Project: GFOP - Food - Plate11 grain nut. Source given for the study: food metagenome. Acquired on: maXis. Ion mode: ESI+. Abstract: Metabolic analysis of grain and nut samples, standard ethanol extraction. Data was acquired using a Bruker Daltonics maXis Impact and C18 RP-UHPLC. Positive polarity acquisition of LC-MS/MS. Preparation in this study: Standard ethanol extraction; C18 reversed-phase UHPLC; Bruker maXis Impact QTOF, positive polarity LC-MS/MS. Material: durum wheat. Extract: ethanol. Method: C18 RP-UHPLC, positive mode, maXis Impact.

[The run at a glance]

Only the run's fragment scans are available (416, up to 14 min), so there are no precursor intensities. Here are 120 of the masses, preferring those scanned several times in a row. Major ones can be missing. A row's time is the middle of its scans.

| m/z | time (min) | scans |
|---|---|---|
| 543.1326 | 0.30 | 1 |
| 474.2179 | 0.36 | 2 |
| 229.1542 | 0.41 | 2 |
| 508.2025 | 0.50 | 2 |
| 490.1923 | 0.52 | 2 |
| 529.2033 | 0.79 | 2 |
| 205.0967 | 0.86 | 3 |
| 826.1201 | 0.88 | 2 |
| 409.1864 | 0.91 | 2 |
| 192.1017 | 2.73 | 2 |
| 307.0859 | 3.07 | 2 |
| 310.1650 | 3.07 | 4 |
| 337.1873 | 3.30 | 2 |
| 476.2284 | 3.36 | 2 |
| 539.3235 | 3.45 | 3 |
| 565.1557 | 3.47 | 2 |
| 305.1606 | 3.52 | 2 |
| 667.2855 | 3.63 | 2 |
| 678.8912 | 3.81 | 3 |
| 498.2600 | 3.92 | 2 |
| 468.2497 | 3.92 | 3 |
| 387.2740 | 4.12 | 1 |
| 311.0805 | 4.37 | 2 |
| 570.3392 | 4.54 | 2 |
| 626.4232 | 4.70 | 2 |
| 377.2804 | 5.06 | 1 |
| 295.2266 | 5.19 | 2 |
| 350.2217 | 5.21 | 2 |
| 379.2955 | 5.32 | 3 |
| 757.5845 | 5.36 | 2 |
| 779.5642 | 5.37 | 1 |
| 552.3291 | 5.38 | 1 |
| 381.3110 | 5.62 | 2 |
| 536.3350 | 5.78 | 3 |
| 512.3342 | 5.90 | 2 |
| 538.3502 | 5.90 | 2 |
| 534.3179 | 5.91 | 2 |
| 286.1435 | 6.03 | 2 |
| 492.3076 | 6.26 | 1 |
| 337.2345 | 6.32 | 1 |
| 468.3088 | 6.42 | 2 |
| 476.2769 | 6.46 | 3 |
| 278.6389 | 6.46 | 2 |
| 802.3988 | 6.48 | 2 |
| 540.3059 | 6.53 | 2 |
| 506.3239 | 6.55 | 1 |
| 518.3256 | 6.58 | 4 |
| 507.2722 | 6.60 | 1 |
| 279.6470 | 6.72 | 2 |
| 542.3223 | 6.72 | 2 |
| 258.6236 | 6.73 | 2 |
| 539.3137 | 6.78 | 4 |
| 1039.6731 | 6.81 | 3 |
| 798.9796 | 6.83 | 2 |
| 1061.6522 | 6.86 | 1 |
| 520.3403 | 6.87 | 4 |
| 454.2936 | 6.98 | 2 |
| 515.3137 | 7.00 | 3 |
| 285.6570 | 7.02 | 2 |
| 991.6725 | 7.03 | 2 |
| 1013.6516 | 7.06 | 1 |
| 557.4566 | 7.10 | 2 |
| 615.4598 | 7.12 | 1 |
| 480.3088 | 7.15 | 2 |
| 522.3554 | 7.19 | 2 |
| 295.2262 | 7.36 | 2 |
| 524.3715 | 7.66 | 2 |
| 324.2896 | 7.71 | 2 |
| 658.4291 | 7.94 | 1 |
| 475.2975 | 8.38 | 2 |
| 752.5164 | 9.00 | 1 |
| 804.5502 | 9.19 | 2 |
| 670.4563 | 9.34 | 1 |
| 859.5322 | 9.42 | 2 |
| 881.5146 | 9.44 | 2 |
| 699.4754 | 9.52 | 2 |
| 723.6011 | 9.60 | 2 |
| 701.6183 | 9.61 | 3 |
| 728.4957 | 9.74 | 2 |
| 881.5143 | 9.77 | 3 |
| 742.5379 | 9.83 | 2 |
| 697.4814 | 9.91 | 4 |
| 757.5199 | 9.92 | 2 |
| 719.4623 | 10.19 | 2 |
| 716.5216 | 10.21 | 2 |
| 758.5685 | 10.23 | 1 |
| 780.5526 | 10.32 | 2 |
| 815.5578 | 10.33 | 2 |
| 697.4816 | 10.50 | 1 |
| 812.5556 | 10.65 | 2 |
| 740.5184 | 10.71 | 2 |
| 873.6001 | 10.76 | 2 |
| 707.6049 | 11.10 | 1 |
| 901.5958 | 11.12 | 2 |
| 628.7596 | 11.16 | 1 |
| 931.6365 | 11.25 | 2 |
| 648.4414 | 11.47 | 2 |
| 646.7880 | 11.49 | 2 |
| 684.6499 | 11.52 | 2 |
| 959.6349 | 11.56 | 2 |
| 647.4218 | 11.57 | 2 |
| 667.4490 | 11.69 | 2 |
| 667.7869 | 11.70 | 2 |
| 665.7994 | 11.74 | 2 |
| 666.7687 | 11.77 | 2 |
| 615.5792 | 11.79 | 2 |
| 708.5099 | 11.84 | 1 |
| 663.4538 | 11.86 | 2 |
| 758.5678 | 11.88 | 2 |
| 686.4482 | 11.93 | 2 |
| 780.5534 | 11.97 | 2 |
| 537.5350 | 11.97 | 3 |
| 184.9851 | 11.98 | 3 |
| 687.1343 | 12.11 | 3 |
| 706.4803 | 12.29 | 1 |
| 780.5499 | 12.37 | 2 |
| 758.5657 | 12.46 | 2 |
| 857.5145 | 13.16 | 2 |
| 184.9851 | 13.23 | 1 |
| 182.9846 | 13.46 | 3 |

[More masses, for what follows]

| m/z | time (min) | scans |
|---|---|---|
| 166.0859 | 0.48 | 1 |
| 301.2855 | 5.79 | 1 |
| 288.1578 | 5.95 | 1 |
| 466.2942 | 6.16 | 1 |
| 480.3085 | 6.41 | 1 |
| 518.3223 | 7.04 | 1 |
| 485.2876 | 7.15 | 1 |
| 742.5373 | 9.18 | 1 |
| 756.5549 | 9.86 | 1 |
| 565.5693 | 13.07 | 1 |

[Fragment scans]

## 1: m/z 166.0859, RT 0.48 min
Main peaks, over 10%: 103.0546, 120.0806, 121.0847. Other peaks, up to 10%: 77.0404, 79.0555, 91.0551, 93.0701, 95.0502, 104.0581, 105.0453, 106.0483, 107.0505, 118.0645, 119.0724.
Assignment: [M+H]+ of Phenylalanine (C9H11NO2); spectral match. NC(Cc1ccccc1)C(=O)O. Class: Carboxylic acids and derivatives.
Annotated peaks:
- 120.0806 C8H10N+ phenylalanine immonium
- 118.0645 C8H8N+ (CH4O2 lost)
- 103.0546 C8H7+ (CH5NO2 lost)
- 95.0502 C6H7O+ (C3H5NO lost)
- 93.0701 C7H9+ from *Cc1ccccc1
- 91.0551 C7H7+ benzyl/tropylium

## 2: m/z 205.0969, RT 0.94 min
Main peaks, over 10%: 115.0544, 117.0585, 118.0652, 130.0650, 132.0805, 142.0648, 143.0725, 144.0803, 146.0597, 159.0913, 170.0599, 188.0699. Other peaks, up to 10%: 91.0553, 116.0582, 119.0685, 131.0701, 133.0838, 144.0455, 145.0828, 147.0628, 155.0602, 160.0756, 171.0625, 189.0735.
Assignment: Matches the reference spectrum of Tryptophan. Formula C11H12N2O2, ion [M+H]+, structure NC(Cc1c[nH]c2ccccc12)C(=O)O. Class: Indoles and derivatives.
Annotated peaks:
- 188.0699 C11H10NO2+ (NH3 lost)
- 170.0599 C11H8NO+ (H2O + NH3 lost)
- 159.0913 C10H11N2+ tryptophan immonium
- 146.0597 C9H8NO+ (C2H5NO lost)
- 144.0803 C10H10N+ (CH3NO2 lost)
- 143.0725 C10H9N+•
- 142.0648 C10H8N+ (CH5NO2 lost)
- 132.0805 C9H10N+ from *Cc1c[nH]c2ccccc12
- 130.0650 C9H8N+ indolylmethyl (quinolinium)
- 118.0652 C8H8N+ from *c1c[nH]c2ccccc12
- 115.0544 C9H7+ (C2H6N2O2 lost)
- 91.0553 C7H7+ (C4H6N2O2 lost)

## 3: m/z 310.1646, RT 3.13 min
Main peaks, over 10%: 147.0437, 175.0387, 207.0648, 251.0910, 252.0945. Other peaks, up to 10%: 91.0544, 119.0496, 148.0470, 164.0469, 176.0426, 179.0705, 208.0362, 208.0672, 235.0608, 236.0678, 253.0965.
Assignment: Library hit: Sinapine; C16H24NO5; [M]+; COc1cc(C=CC(=O)OCC[N+](C)(C)C)cc(OC)c1O. A positional isomer or stereoisomer could give the same spectrum. (Phenylpropanoids and polyketides / Cinnamic acids and derivatives).
Annotated peaks:
- 251.0910 C13H15O5+ from *CCOC(=O)C=Cc1cc(OC)c(O)c(OC)c1
- 207.0648 C11H11O4+ from *C(=O)C=Cc1cc(OC)c(O)c(OC)c1
- 179.0705 C10H11O3+ from *C=Cc1cc(OC)c(O)c(OC)c1
- 147.0437 C9H7O2+ coumaroyl acylium
- 119.0496 C8H7O+ (C8H17NO4 lost)

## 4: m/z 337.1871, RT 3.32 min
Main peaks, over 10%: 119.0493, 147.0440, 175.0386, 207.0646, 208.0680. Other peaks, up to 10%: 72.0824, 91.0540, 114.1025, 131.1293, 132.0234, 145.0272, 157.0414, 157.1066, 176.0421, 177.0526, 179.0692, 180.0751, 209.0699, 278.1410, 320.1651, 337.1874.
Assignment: [M+H]+ of C16H24N4O4; best candidate, uncertain: Sinapoylagmatine, COc1cc(C=CC(=O)NCCCCN=C(N)N)cc(OC)c1O. Estimated probability 0.66. Likely class: Cinnamic acids and derivatives.
Annotated peaks:
- 337.1874 precursor
- 207.0646 C11H11O4+ (C5H14N4 lost)
- 175.0386 C10H7O3+ (C6H18N4O lost)
- 147.0440 C9H7O2+ (C7H18N4O2 lost)
- 119.0493 C8H7O+
Chance of each structure for C16H24N4O4 [M+H]+:
- Sinapoylagmatine, COc1cc(C=CC(=O)NCCCCN=C(N)N)cc(OC)c1O: 0.66
- not listed: 0.34

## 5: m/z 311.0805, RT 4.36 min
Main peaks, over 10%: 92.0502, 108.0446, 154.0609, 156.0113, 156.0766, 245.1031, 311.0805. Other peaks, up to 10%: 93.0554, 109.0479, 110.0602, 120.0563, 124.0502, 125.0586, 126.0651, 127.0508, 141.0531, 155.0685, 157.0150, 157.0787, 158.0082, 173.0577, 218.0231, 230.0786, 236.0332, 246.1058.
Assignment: Likely Sulfadimethoxine, COc1cc(NS(=O)(=O)c2ccc(N)cc2)nc(OC)n1 (C12H14N4O4S, [M+H]+). Estimated probability 0.79. Likely class: Benzene and substituted derivatives.
Annotated peaks:
- 311.0805 precursor
- 245.1031 C12H13N4O2+ (H2O2S lost)
- 218.0231 C6H8N3O4S+ from *S(=O)(=O)Nc1cc(OC)nc(OC)n1
- 156.0766 C6H10N3O2+ from *Nc1cc(OC)nc(OC)n1
- 156.0113 C6H6NO2S+ from *S(=O)(=O)c1ccc(N)cc1
- 154.0609 C6H8N3O2+ from *Nc1cc(OC)nc(OC)n1
- 108.0446 C6H6NO+
- 92.0502 C6H6N+ from *c1ccc(N)cc1
Chance of each structure for C12H14N4O4S [M+H]+:
- Sulfadimethoxine, COc1cc(NS(=O)(=O)c2ccc(N)cc2)nc(OC)n1: 0.79
- sulphamoprine, COc1cc(OC)nc(NS(=O)(=O)c2ccc(N)cc2)n1: 0.09
- Sulfadoxine, COc1ncnc(NS(=O)(=O)c2ccc(N)cc2)c1OC: 0.05
- not listed: 0.07

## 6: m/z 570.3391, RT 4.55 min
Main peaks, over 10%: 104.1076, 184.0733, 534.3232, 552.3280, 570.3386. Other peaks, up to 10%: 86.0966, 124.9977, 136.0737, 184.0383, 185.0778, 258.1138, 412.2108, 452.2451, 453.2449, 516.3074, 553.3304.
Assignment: A weak lead: LPC 18:1;O3, C26H52NO10P, [M+H]+. Estimated probability 0.91.
Annotated peaks:
- 570.3386 precursor
- 552.3280 C26H51NO9P+ (H2O lost)
- 412.2108 C17H35NO8P+ (C9H18O2 lost)
- 258.1138 C15H16NO3+
- 184.0733 C5H15NO4P+
- 104.1076 C5H14NO+

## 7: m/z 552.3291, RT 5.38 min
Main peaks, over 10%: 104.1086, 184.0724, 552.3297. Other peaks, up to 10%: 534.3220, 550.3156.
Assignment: A weak lead: LPC 18:2;O2, C26H50NO9P, [M+H]+. Estimated probability 0.89.
Annotated peaks:
- 552.3297 precursor
- 534.3220 C26H49NO8P+ (H2O lost)
- 184.0724 C5H15NO4P+

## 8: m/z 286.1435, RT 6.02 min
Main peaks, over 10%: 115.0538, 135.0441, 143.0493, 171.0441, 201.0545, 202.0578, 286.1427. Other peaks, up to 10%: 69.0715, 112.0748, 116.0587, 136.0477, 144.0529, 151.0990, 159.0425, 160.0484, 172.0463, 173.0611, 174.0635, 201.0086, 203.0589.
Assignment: Level 2: Piperine | C17H19NO3 | [M+H]+ | O=C(C=CC=Cc1ccc2c(c1)OCO2)N1CCCCC1. Compound class: Alkaloids and derivatives.
Annotated peaks:
- 286.1427 precursor
- 201.0545 C12H9O3+ from *C(=O)C=CC=Cc1ccc2c(c1)OCO2
- 171.0441 C11H7O2+ (C6H13NO lost)
- 143.0493 C10H7O+ (C7H13NO2 lost)
- 135.0441 C8H7O2+ (C9H13NO lost)
- 115.0538 C9H7+ (C8H13NO3 lost)
- 112.0748 C6H10NO+ from *C(=O)N1CCCCC1

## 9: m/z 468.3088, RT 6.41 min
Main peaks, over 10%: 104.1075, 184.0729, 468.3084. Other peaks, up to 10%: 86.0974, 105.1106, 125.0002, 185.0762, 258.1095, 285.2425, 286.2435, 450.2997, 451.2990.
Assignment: [M+H]+ of LPC 14:0, C22H46NO7P (rule-based lipid annotation).
Annotated peaks:
- 468.3084 precursor
- 450.2997 C22H45NO6P+ (H2O lost)
- 285.2425 C17H33O3+ (C5H14NO4P lost)
- 184.0729 C5H15NO4P+
- 125.0002 C2H6O4P+
- 104.1075 C5H14NO+

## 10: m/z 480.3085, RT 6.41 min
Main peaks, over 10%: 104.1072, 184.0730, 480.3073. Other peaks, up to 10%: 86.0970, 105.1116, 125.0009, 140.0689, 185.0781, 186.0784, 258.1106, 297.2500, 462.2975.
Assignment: lysophosphatidylcholine; LPC 15:1; C23H46NO7P; [M+H]+.
Annotated peaks:
- 480.3073 precursor
- 184.0730 C5H15NO4P+
- 125.0009 C2H6O4P+
- 104.1072 C5H14NO+
- 86.0970 C5H12N+

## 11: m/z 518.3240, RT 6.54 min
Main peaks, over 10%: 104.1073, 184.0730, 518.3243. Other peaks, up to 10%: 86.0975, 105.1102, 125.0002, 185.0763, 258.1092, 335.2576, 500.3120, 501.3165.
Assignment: LPC 18:3, C26H48NO7P, [M+H]+; lysophosphatidylcholine by its class-specific fragments.
Annotated peaks:
- 518.3243 precursor
- 500.3120 C26H47NO6P+ (H2O lost)
- 184.0730 C5H15NO4P+
- 125.0002 C2H6O4P+
- 104.1073 C5H14NO+

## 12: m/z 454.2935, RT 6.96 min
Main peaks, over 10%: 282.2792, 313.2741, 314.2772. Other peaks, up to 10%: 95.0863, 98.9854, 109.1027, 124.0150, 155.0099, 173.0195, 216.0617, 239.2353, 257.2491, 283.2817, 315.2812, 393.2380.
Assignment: [M+H]+ of LPE 16:0, C21H44NO7P (rule-based lipid annotation). Branching and the place of the chain on the backbone are not determined.
Annotated peaks:
- 313.2741 C19H37O3+ (C2H8NO4P lost)
- 282.2792 C18H36NO+ (C3H9O6P lost)
- 155.0099 C3H8O5P+

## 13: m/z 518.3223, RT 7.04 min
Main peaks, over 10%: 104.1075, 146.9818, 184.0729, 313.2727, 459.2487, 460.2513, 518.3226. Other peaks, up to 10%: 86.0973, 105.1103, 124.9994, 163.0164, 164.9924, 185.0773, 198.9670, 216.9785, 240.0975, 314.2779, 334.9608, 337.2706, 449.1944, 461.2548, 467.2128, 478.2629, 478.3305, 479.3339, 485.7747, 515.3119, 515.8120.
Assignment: Level 3: C24H50NO7P | [M+Na]+ | LPC 16:0 or isomer. The spectrum gives chain length, not branching or attachment site. Class: lysophosphatidylcholine.
Annotated peaks:
- 459.2487 C21H41NaO7P+ (C3H9N lost)
- 313.2727 C19H37O3+
- 146.9818 C2H5NaO4P+
- 104.1075 C5H14NO+
- 86.0973 C5H12N+

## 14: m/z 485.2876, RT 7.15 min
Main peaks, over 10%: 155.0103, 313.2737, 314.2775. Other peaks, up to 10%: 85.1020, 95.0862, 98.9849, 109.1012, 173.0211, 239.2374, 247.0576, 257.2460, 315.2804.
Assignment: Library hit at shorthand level: LPG 16:0 | C22H45O9P | [M+H]+. Branching and the place of the chain on the backbone are not determined. Belongs to lysophosphatidylglycerol.
Annotated peaks:
- 313.2737 C19H37O3+ (C3H9O6P lost)
- 257.2460 C16H33O2+
- 247.0576 C6H16O8P+
- 239.2374 C16H31O+
- 173.0211 C3H10O6P+
- 155.0103 C3H8O5P+
- 109.1012 C8H13+

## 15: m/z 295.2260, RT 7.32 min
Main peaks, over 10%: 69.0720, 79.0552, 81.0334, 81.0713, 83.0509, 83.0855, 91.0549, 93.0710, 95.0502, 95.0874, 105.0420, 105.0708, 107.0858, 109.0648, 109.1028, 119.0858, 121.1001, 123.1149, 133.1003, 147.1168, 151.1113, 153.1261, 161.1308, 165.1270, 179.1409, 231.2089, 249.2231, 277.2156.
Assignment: A weak lead: FA 18:3;O, C18H30O3, [M+H]+. Estimated probability 0.70.
Annotated peaks:
- 277.2156 C18H29O2+ (H2O lost)
- 249.2231 C17H29O+ (CH2O2 lost)
- 165.1270 C11H17O+ (C7H14O2 lost)
- 151.1113 C10H15O+ (C8H16O2 lost)
- 147.1168 C11H15+ (C7H16O3 lost)
- 133.1003 C10H13+ (C8H18O3 lost)
- 121.1001 C9H13+ (C9H18O3 lost)
- 119.0858 C9H11+ (C9H20O3 lost)
- 109.0648 C7H9O+ (C11H22O2 lost)
- 107.0858 C8H11+ (C10H20O3 lost)
- 105.0708 C8H9+ (C10H22O3 lost)
- 95.0502 C6H7O+
- 93.0710 C7H9+
- 91.0549 C7H7+
- 83.0855 C6H11+
- 81.0334 C5H5O+
- 79.0552 C6H7+

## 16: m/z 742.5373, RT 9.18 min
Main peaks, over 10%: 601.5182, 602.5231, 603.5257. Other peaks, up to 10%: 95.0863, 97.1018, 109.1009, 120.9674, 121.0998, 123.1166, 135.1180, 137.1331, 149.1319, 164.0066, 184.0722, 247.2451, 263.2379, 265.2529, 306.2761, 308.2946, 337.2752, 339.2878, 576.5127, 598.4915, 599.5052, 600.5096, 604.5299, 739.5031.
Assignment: Fragments are those of a phosphatidylethanolamine. Mass fits PE 36:3, C41H76NO8P, as [M+H]+. Only the total of carbons and double bonds is known.
Annotated peaks:
- 601.5182 C39H69O4+ (C2H8NO4P lost)
- 599.5052 C39H67O4+
- 337.2752 C21H37O3+
- 265.2529 C18H33O+
- 263.2379 C18H31O+

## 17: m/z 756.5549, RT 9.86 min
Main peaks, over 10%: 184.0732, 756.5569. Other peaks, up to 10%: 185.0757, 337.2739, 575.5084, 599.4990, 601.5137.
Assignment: Level 3: PC 34:3 | C42H78NO8P | [M+H]+. Only the total of carbons and double bonds is known.
Annotated peaks:
- 756.5569 precursor
- 184.0732 C5H15NO4P+

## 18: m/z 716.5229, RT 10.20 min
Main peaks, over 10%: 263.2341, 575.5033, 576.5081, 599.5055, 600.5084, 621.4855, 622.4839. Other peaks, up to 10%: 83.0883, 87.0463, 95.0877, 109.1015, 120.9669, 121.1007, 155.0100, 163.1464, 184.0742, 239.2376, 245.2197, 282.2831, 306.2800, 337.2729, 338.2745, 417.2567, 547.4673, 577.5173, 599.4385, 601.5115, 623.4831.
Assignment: [M+H]+ of PE 34:2, C39H74NO8P (rule-based lipid annotation). Only the total of carbons and double bonds is known.
Annotated peaks:
- 622.4839 C33H69NO7P+ (C6H6O lost)
- 621.4855 C34H70O7P+ (C5H5NO lost)
- 577.5173 C37H69O4+ (C2H6NO4P lost)
- 575.5033 C37H67O4+ (C2H8NO4P lost)
- 337.2729 C21H37O3+
- 239.2376 C16H31O+

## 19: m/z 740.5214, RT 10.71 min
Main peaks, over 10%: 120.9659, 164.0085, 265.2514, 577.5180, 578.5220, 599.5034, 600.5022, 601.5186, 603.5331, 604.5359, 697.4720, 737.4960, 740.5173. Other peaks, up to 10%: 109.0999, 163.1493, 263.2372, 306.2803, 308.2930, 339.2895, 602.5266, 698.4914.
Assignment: phosphatidylethanolamine; PE 36:4; C41H74NO8P; [M+H]+. Sum composition; the individual chains are not resolved.
Annotated peaks:
- 740.5173 precursor
- 697.4720 C38H68NO8P+•
- 603.5331 C39H71O4+ (C2H4NO4P lost)
- 601.5186 C39H69O4+ (C2H6NO4P lost)
- 599.5034 C39H67O4+ (C2H8NO4P lost)
- 577.5180 C37H69O4+ (C4H6NO4P lost)
- 339.2895 C21H39O3+
- 308.2930 C20H38NO+
- 306.2803 C20H36NO+
- 265.2514 C18H33O+
- 263.2372 C18H31O+
- 163.1493 C12H19+

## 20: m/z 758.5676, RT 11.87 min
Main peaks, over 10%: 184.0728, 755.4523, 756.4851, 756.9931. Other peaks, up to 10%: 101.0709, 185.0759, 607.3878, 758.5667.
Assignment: phosphatidylcholine; PC 34:2; C42H80NO8P; [M+H]+.
Annotated peaks:
- 758.5667 precursor
- 184.0728 C5H15NO4P+

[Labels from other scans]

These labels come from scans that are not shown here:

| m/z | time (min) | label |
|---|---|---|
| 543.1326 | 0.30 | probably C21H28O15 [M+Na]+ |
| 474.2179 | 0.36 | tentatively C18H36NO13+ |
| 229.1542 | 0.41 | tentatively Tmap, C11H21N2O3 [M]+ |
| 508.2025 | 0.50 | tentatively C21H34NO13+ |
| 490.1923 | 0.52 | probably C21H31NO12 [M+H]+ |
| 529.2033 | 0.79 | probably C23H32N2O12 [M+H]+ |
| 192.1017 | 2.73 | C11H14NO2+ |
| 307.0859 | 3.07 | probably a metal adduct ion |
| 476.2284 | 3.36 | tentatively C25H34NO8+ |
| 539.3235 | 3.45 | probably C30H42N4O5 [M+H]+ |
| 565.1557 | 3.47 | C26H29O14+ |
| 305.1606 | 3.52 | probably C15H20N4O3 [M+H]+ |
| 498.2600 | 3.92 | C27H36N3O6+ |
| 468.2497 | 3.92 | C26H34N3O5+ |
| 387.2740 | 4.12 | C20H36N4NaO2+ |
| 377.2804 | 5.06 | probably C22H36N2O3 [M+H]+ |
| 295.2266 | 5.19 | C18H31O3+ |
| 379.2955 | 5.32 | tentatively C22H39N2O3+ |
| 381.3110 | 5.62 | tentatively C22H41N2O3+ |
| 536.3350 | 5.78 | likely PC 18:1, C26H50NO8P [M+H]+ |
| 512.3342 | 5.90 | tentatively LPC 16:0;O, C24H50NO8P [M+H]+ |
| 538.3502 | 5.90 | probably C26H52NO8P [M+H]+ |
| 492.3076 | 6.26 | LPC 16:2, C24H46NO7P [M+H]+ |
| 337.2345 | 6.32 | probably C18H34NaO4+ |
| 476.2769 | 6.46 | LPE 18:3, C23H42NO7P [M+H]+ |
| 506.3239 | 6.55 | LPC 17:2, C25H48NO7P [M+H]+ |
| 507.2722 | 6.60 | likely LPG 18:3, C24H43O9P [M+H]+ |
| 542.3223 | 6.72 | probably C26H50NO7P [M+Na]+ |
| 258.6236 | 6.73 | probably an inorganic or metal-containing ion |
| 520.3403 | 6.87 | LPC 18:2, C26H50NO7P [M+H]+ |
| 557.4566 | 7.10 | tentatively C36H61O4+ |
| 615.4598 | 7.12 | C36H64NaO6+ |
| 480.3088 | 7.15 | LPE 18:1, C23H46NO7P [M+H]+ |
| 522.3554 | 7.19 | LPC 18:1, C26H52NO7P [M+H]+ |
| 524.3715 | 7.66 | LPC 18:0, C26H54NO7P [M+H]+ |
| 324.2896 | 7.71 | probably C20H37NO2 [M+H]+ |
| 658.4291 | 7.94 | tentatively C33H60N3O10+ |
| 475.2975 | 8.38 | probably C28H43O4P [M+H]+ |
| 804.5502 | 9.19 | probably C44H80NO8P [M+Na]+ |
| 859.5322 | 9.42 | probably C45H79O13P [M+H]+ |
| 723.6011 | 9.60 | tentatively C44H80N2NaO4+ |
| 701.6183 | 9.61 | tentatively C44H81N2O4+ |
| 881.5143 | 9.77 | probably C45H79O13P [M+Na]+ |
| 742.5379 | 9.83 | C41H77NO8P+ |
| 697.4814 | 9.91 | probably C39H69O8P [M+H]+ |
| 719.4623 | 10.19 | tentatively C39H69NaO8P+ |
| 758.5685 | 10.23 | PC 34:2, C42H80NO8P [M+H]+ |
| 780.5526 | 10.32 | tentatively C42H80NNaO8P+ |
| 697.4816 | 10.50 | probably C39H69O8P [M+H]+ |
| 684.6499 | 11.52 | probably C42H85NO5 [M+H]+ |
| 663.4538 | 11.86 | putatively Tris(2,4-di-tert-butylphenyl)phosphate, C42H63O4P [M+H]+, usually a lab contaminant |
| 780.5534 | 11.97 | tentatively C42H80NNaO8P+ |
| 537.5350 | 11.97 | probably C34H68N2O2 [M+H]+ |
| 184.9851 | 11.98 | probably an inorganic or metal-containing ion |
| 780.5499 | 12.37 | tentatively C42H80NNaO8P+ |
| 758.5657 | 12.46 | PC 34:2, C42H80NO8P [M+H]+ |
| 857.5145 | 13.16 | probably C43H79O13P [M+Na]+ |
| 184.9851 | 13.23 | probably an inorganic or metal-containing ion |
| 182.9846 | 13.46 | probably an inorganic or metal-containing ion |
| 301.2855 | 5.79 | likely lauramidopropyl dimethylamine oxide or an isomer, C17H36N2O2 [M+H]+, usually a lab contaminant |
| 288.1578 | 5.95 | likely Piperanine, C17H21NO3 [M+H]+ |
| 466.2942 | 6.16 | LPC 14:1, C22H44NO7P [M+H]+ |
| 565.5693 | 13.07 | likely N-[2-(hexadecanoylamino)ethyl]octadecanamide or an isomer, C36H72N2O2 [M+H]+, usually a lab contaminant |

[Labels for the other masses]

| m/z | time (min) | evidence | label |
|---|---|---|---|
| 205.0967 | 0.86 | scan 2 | putatively Tryptophan, C11H12N2O2 [M+H]+ |
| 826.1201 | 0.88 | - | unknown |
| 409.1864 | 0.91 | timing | probably [2M+H]+ of the molecule that gives 205.0967 (putatively Tryptophan) |
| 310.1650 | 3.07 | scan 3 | putatively Sinapine, C16H24NO5 [M]+ |
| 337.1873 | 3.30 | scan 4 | tentatively Sinapoylagmatine, C16H24N4O4 [M+H]+ |
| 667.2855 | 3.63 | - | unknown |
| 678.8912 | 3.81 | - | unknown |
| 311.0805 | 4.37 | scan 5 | likely Sulfadimethoxine, C12H14N4O4S [M+H]+, often an added standard |
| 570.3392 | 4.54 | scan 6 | tentatively LPC 18:1;O3, C26H52NO10P [M+H]+ |
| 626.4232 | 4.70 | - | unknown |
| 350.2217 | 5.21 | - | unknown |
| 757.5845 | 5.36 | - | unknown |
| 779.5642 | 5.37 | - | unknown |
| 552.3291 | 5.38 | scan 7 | tentatively LPC 18:2;O2, C26H50NO9P [M+H]+ |
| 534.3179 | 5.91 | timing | probably [M+Na]+ of the molecule that gives 512.3342 (tentatively LPC 16:0;O) |
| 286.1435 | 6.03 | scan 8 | putatively Piperine, C17H19NO3 [M+H]+ |
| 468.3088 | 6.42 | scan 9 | LPC 14:0, C22H46NO7P [M+H]+ |
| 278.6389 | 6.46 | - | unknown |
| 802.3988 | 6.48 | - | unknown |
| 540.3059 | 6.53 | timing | probably [M+Na]+ of the molecule that gives 518.3256 (LPC 18:3) |
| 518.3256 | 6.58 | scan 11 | LPC 18:3, C26H48NO7P [M+H]+ |
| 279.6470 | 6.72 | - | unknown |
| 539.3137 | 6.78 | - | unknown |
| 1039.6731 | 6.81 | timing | probably [2M+H]+ of the molecule that gives 520.3403 (LPC 18:2) |
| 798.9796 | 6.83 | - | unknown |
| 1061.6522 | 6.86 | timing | probably [2M+Na]+ of the molecule that gives 520.3403 (LPC 18:2) |
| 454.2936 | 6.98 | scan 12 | LPE 16:0, C21H44NO7P [M+H]+ |
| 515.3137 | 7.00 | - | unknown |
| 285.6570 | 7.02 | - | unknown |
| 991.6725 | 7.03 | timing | probably [2M+H]+ of the molecule that gives 518.3223 (tentatively LPC 16:0 or an isomer) |
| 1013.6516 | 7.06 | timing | probably [2M+Na]+ of the molecule that gives 518.3223 (tentatively LPC 16:0 or an isomer) |
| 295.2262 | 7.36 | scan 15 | tentatively FA 18:3;O, C18H30O3 [M+H]+ |
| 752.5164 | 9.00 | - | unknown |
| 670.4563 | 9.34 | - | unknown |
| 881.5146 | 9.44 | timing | probably [M+Na]+ of the molecule that gives 859.5322 (C45H79O13P) |
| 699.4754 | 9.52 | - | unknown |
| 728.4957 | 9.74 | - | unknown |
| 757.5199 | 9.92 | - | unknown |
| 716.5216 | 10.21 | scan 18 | PE 34:2, C39H74NO8P [M+H]+ |
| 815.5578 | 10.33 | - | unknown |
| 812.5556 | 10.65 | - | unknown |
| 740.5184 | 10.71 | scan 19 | PE 36:4, C41H74NO8P [M+H]+ |
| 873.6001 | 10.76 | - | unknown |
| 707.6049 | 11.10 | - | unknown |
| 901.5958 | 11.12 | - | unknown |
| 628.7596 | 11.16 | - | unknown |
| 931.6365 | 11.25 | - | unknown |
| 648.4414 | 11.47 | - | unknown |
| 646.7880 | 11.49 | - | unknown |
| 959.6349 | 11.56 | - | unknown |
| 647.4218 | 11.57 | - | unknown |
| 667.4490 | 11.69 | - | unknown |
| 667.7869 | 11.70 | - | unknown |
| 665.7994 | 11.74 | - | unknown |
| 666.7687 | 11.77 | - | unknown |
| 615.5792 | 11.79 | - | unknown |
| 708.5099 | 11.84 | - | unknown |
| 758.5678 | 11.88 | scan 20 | PC 34:2, C42H80NO8P [M+H]+ |
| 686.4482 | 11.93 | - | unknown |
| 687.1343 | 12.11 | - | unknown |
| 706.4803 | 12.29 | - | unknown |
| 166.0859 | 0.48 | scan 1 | putatively Phenylalanine, C9H11NO2 [M+H]+ |
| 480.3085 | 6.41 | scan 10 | LPC 15:1, C23H46NO7P [M+H]+ |
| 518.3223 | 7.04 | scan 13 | tentatively LPC 16:0 or an isomer, C24H50NO7P [M+Na]+ |
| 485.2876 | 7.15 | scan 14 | putatively LPG 16:0, C22H45O9P [M+H]+ |
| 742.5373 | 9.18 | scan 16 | PE 36:3, C41H76NO8P [M+H]+ |
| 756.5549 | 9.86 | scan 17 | PC 34:3, C42H78NO8P [M+H]+ |

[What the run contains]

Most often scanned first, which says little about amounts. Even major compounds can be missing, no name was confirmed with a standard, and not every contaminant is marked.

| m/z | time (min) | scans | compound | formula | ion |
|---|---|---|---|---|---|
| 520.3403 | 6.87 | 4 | LPC 18:2 | C26H50NO7P | [M+H]+ |
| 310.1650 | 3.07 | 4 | putatively Sinapine | C16H24NO5 | [M]+ |
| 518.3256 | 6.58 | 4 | LPC 18:3 | C26H48NO7P | [M+H]+ |
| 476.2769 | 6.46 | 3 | LPE 18:3 | C23H42NO7P | [M+H]+ |
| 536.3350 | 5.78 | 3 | likely PC 18:1 | C26H50NO8P | [M+H]+ |
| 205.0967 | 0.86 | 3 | putatively Tryptophan | C11H12N2O2 | [M+H]+ |
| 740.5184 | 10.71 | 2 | PE 36:4 | C41H74NO8P | [M+H]+ |
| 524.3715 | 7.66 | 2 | LPC 18:0 | C26H54NO7P | [M+H]+ |
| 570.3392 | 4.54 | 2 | tentatively LPC 18:1;O3 | C26H52NO10P | [M+H]+ |
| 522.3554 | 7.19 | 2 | LPC 18:1 | C26H52NO7P | [M+H]+ |
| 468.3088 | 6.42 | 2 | LPC 14:0 | C22H46NO7P | [M+H]+ |
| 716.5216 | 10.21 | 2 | PE 34:2 | C39H74NO8P | [M+H]+ |
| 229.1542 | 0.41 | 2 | tentatively Tmap | C11H21N2O3 | [M]+ |
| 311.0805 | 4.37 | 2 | likely Sulfadimethoxine, often an added standard | C12H14N4O4S | [M+H]+ |
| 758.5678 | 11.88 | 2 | PC 34:2 | C42H80NO8P | [M+H]+ |
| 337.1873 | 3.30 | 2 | tentatively Sinapoylagmatine | C16H24N4O4 | [M+H]+ |
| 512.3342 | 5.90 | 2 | tentatively LPC 16:0;O | C24H50NO8P | [M+H]+ |
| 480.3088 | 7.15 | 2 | LPE 18:1 | C23H46NO7P | [M+H]+ |
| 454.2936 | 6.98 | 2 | LPE 16:0 | C21H44NO7P | [M+H]+ |
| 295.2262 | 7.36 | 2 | tentatively FA 18:3;O | C18H30O3 | [M+H]+ |
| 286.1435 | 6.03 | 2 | putatively Piperine | C17H19NO3 | [M+H]+ |
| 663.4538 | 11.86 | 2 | putatively Tris(2,4-di-tert-butylphenyl)phosphate, usually a lab contaminant | C42H63O4P | [M+H]+ |
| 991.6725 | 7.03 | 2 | tentatively LPC 16:0 or an isomer | C24H50NO7P | probably [2M+H]+ |
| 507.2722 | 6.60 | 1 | likely LPG 18:3 | C24H43O9P | [M+H]+ |
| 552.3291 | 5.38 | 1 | tentatively LPC 18:2;O2 | C26H50NO9P | [M+H]+ |
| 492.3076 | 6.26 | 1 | LPC 16:2 | C24H46NO7P | [M+H]+ |
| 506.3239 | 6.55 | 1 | LPC 17:2 | C25H48NO7P | [M+H]+ |
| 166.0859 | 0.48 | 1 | putatively Phenylalanine | C9H11NO2 | [M+H]+ |
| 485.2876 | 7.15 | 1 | putatively LPG 16:0 | C22H45O9P | [M+H]+ |
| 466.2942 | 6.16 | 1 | LPC 14:1 | C22H44NO7P | [M+H]+ |
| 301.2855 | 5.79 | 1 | likely lauramidopropyl dimethylamine oxide or an isomer, usually a lab contaminant | C17H36N2O2 | [M+H]+ |
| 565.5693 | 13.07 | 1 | likely N-[2-(hexadecanoylamino)ethyl]octadecanamide or an isomer, usually a lab contaminant | C36H72N2O2 | [M+H]+ |
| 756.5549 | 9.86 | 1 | PC 34:3 | C42H78NO8P | [M+H]+ |
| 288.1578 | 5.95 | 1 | likely Piperanine | C17H21NO3 | [M+H]+ |
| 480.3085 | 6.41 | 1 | LPC 15:1 | C23H46NO7P | [M+H]+ |
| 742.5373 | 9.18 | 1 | PE 36:3 | C41H76NO8P | [M+H]+ |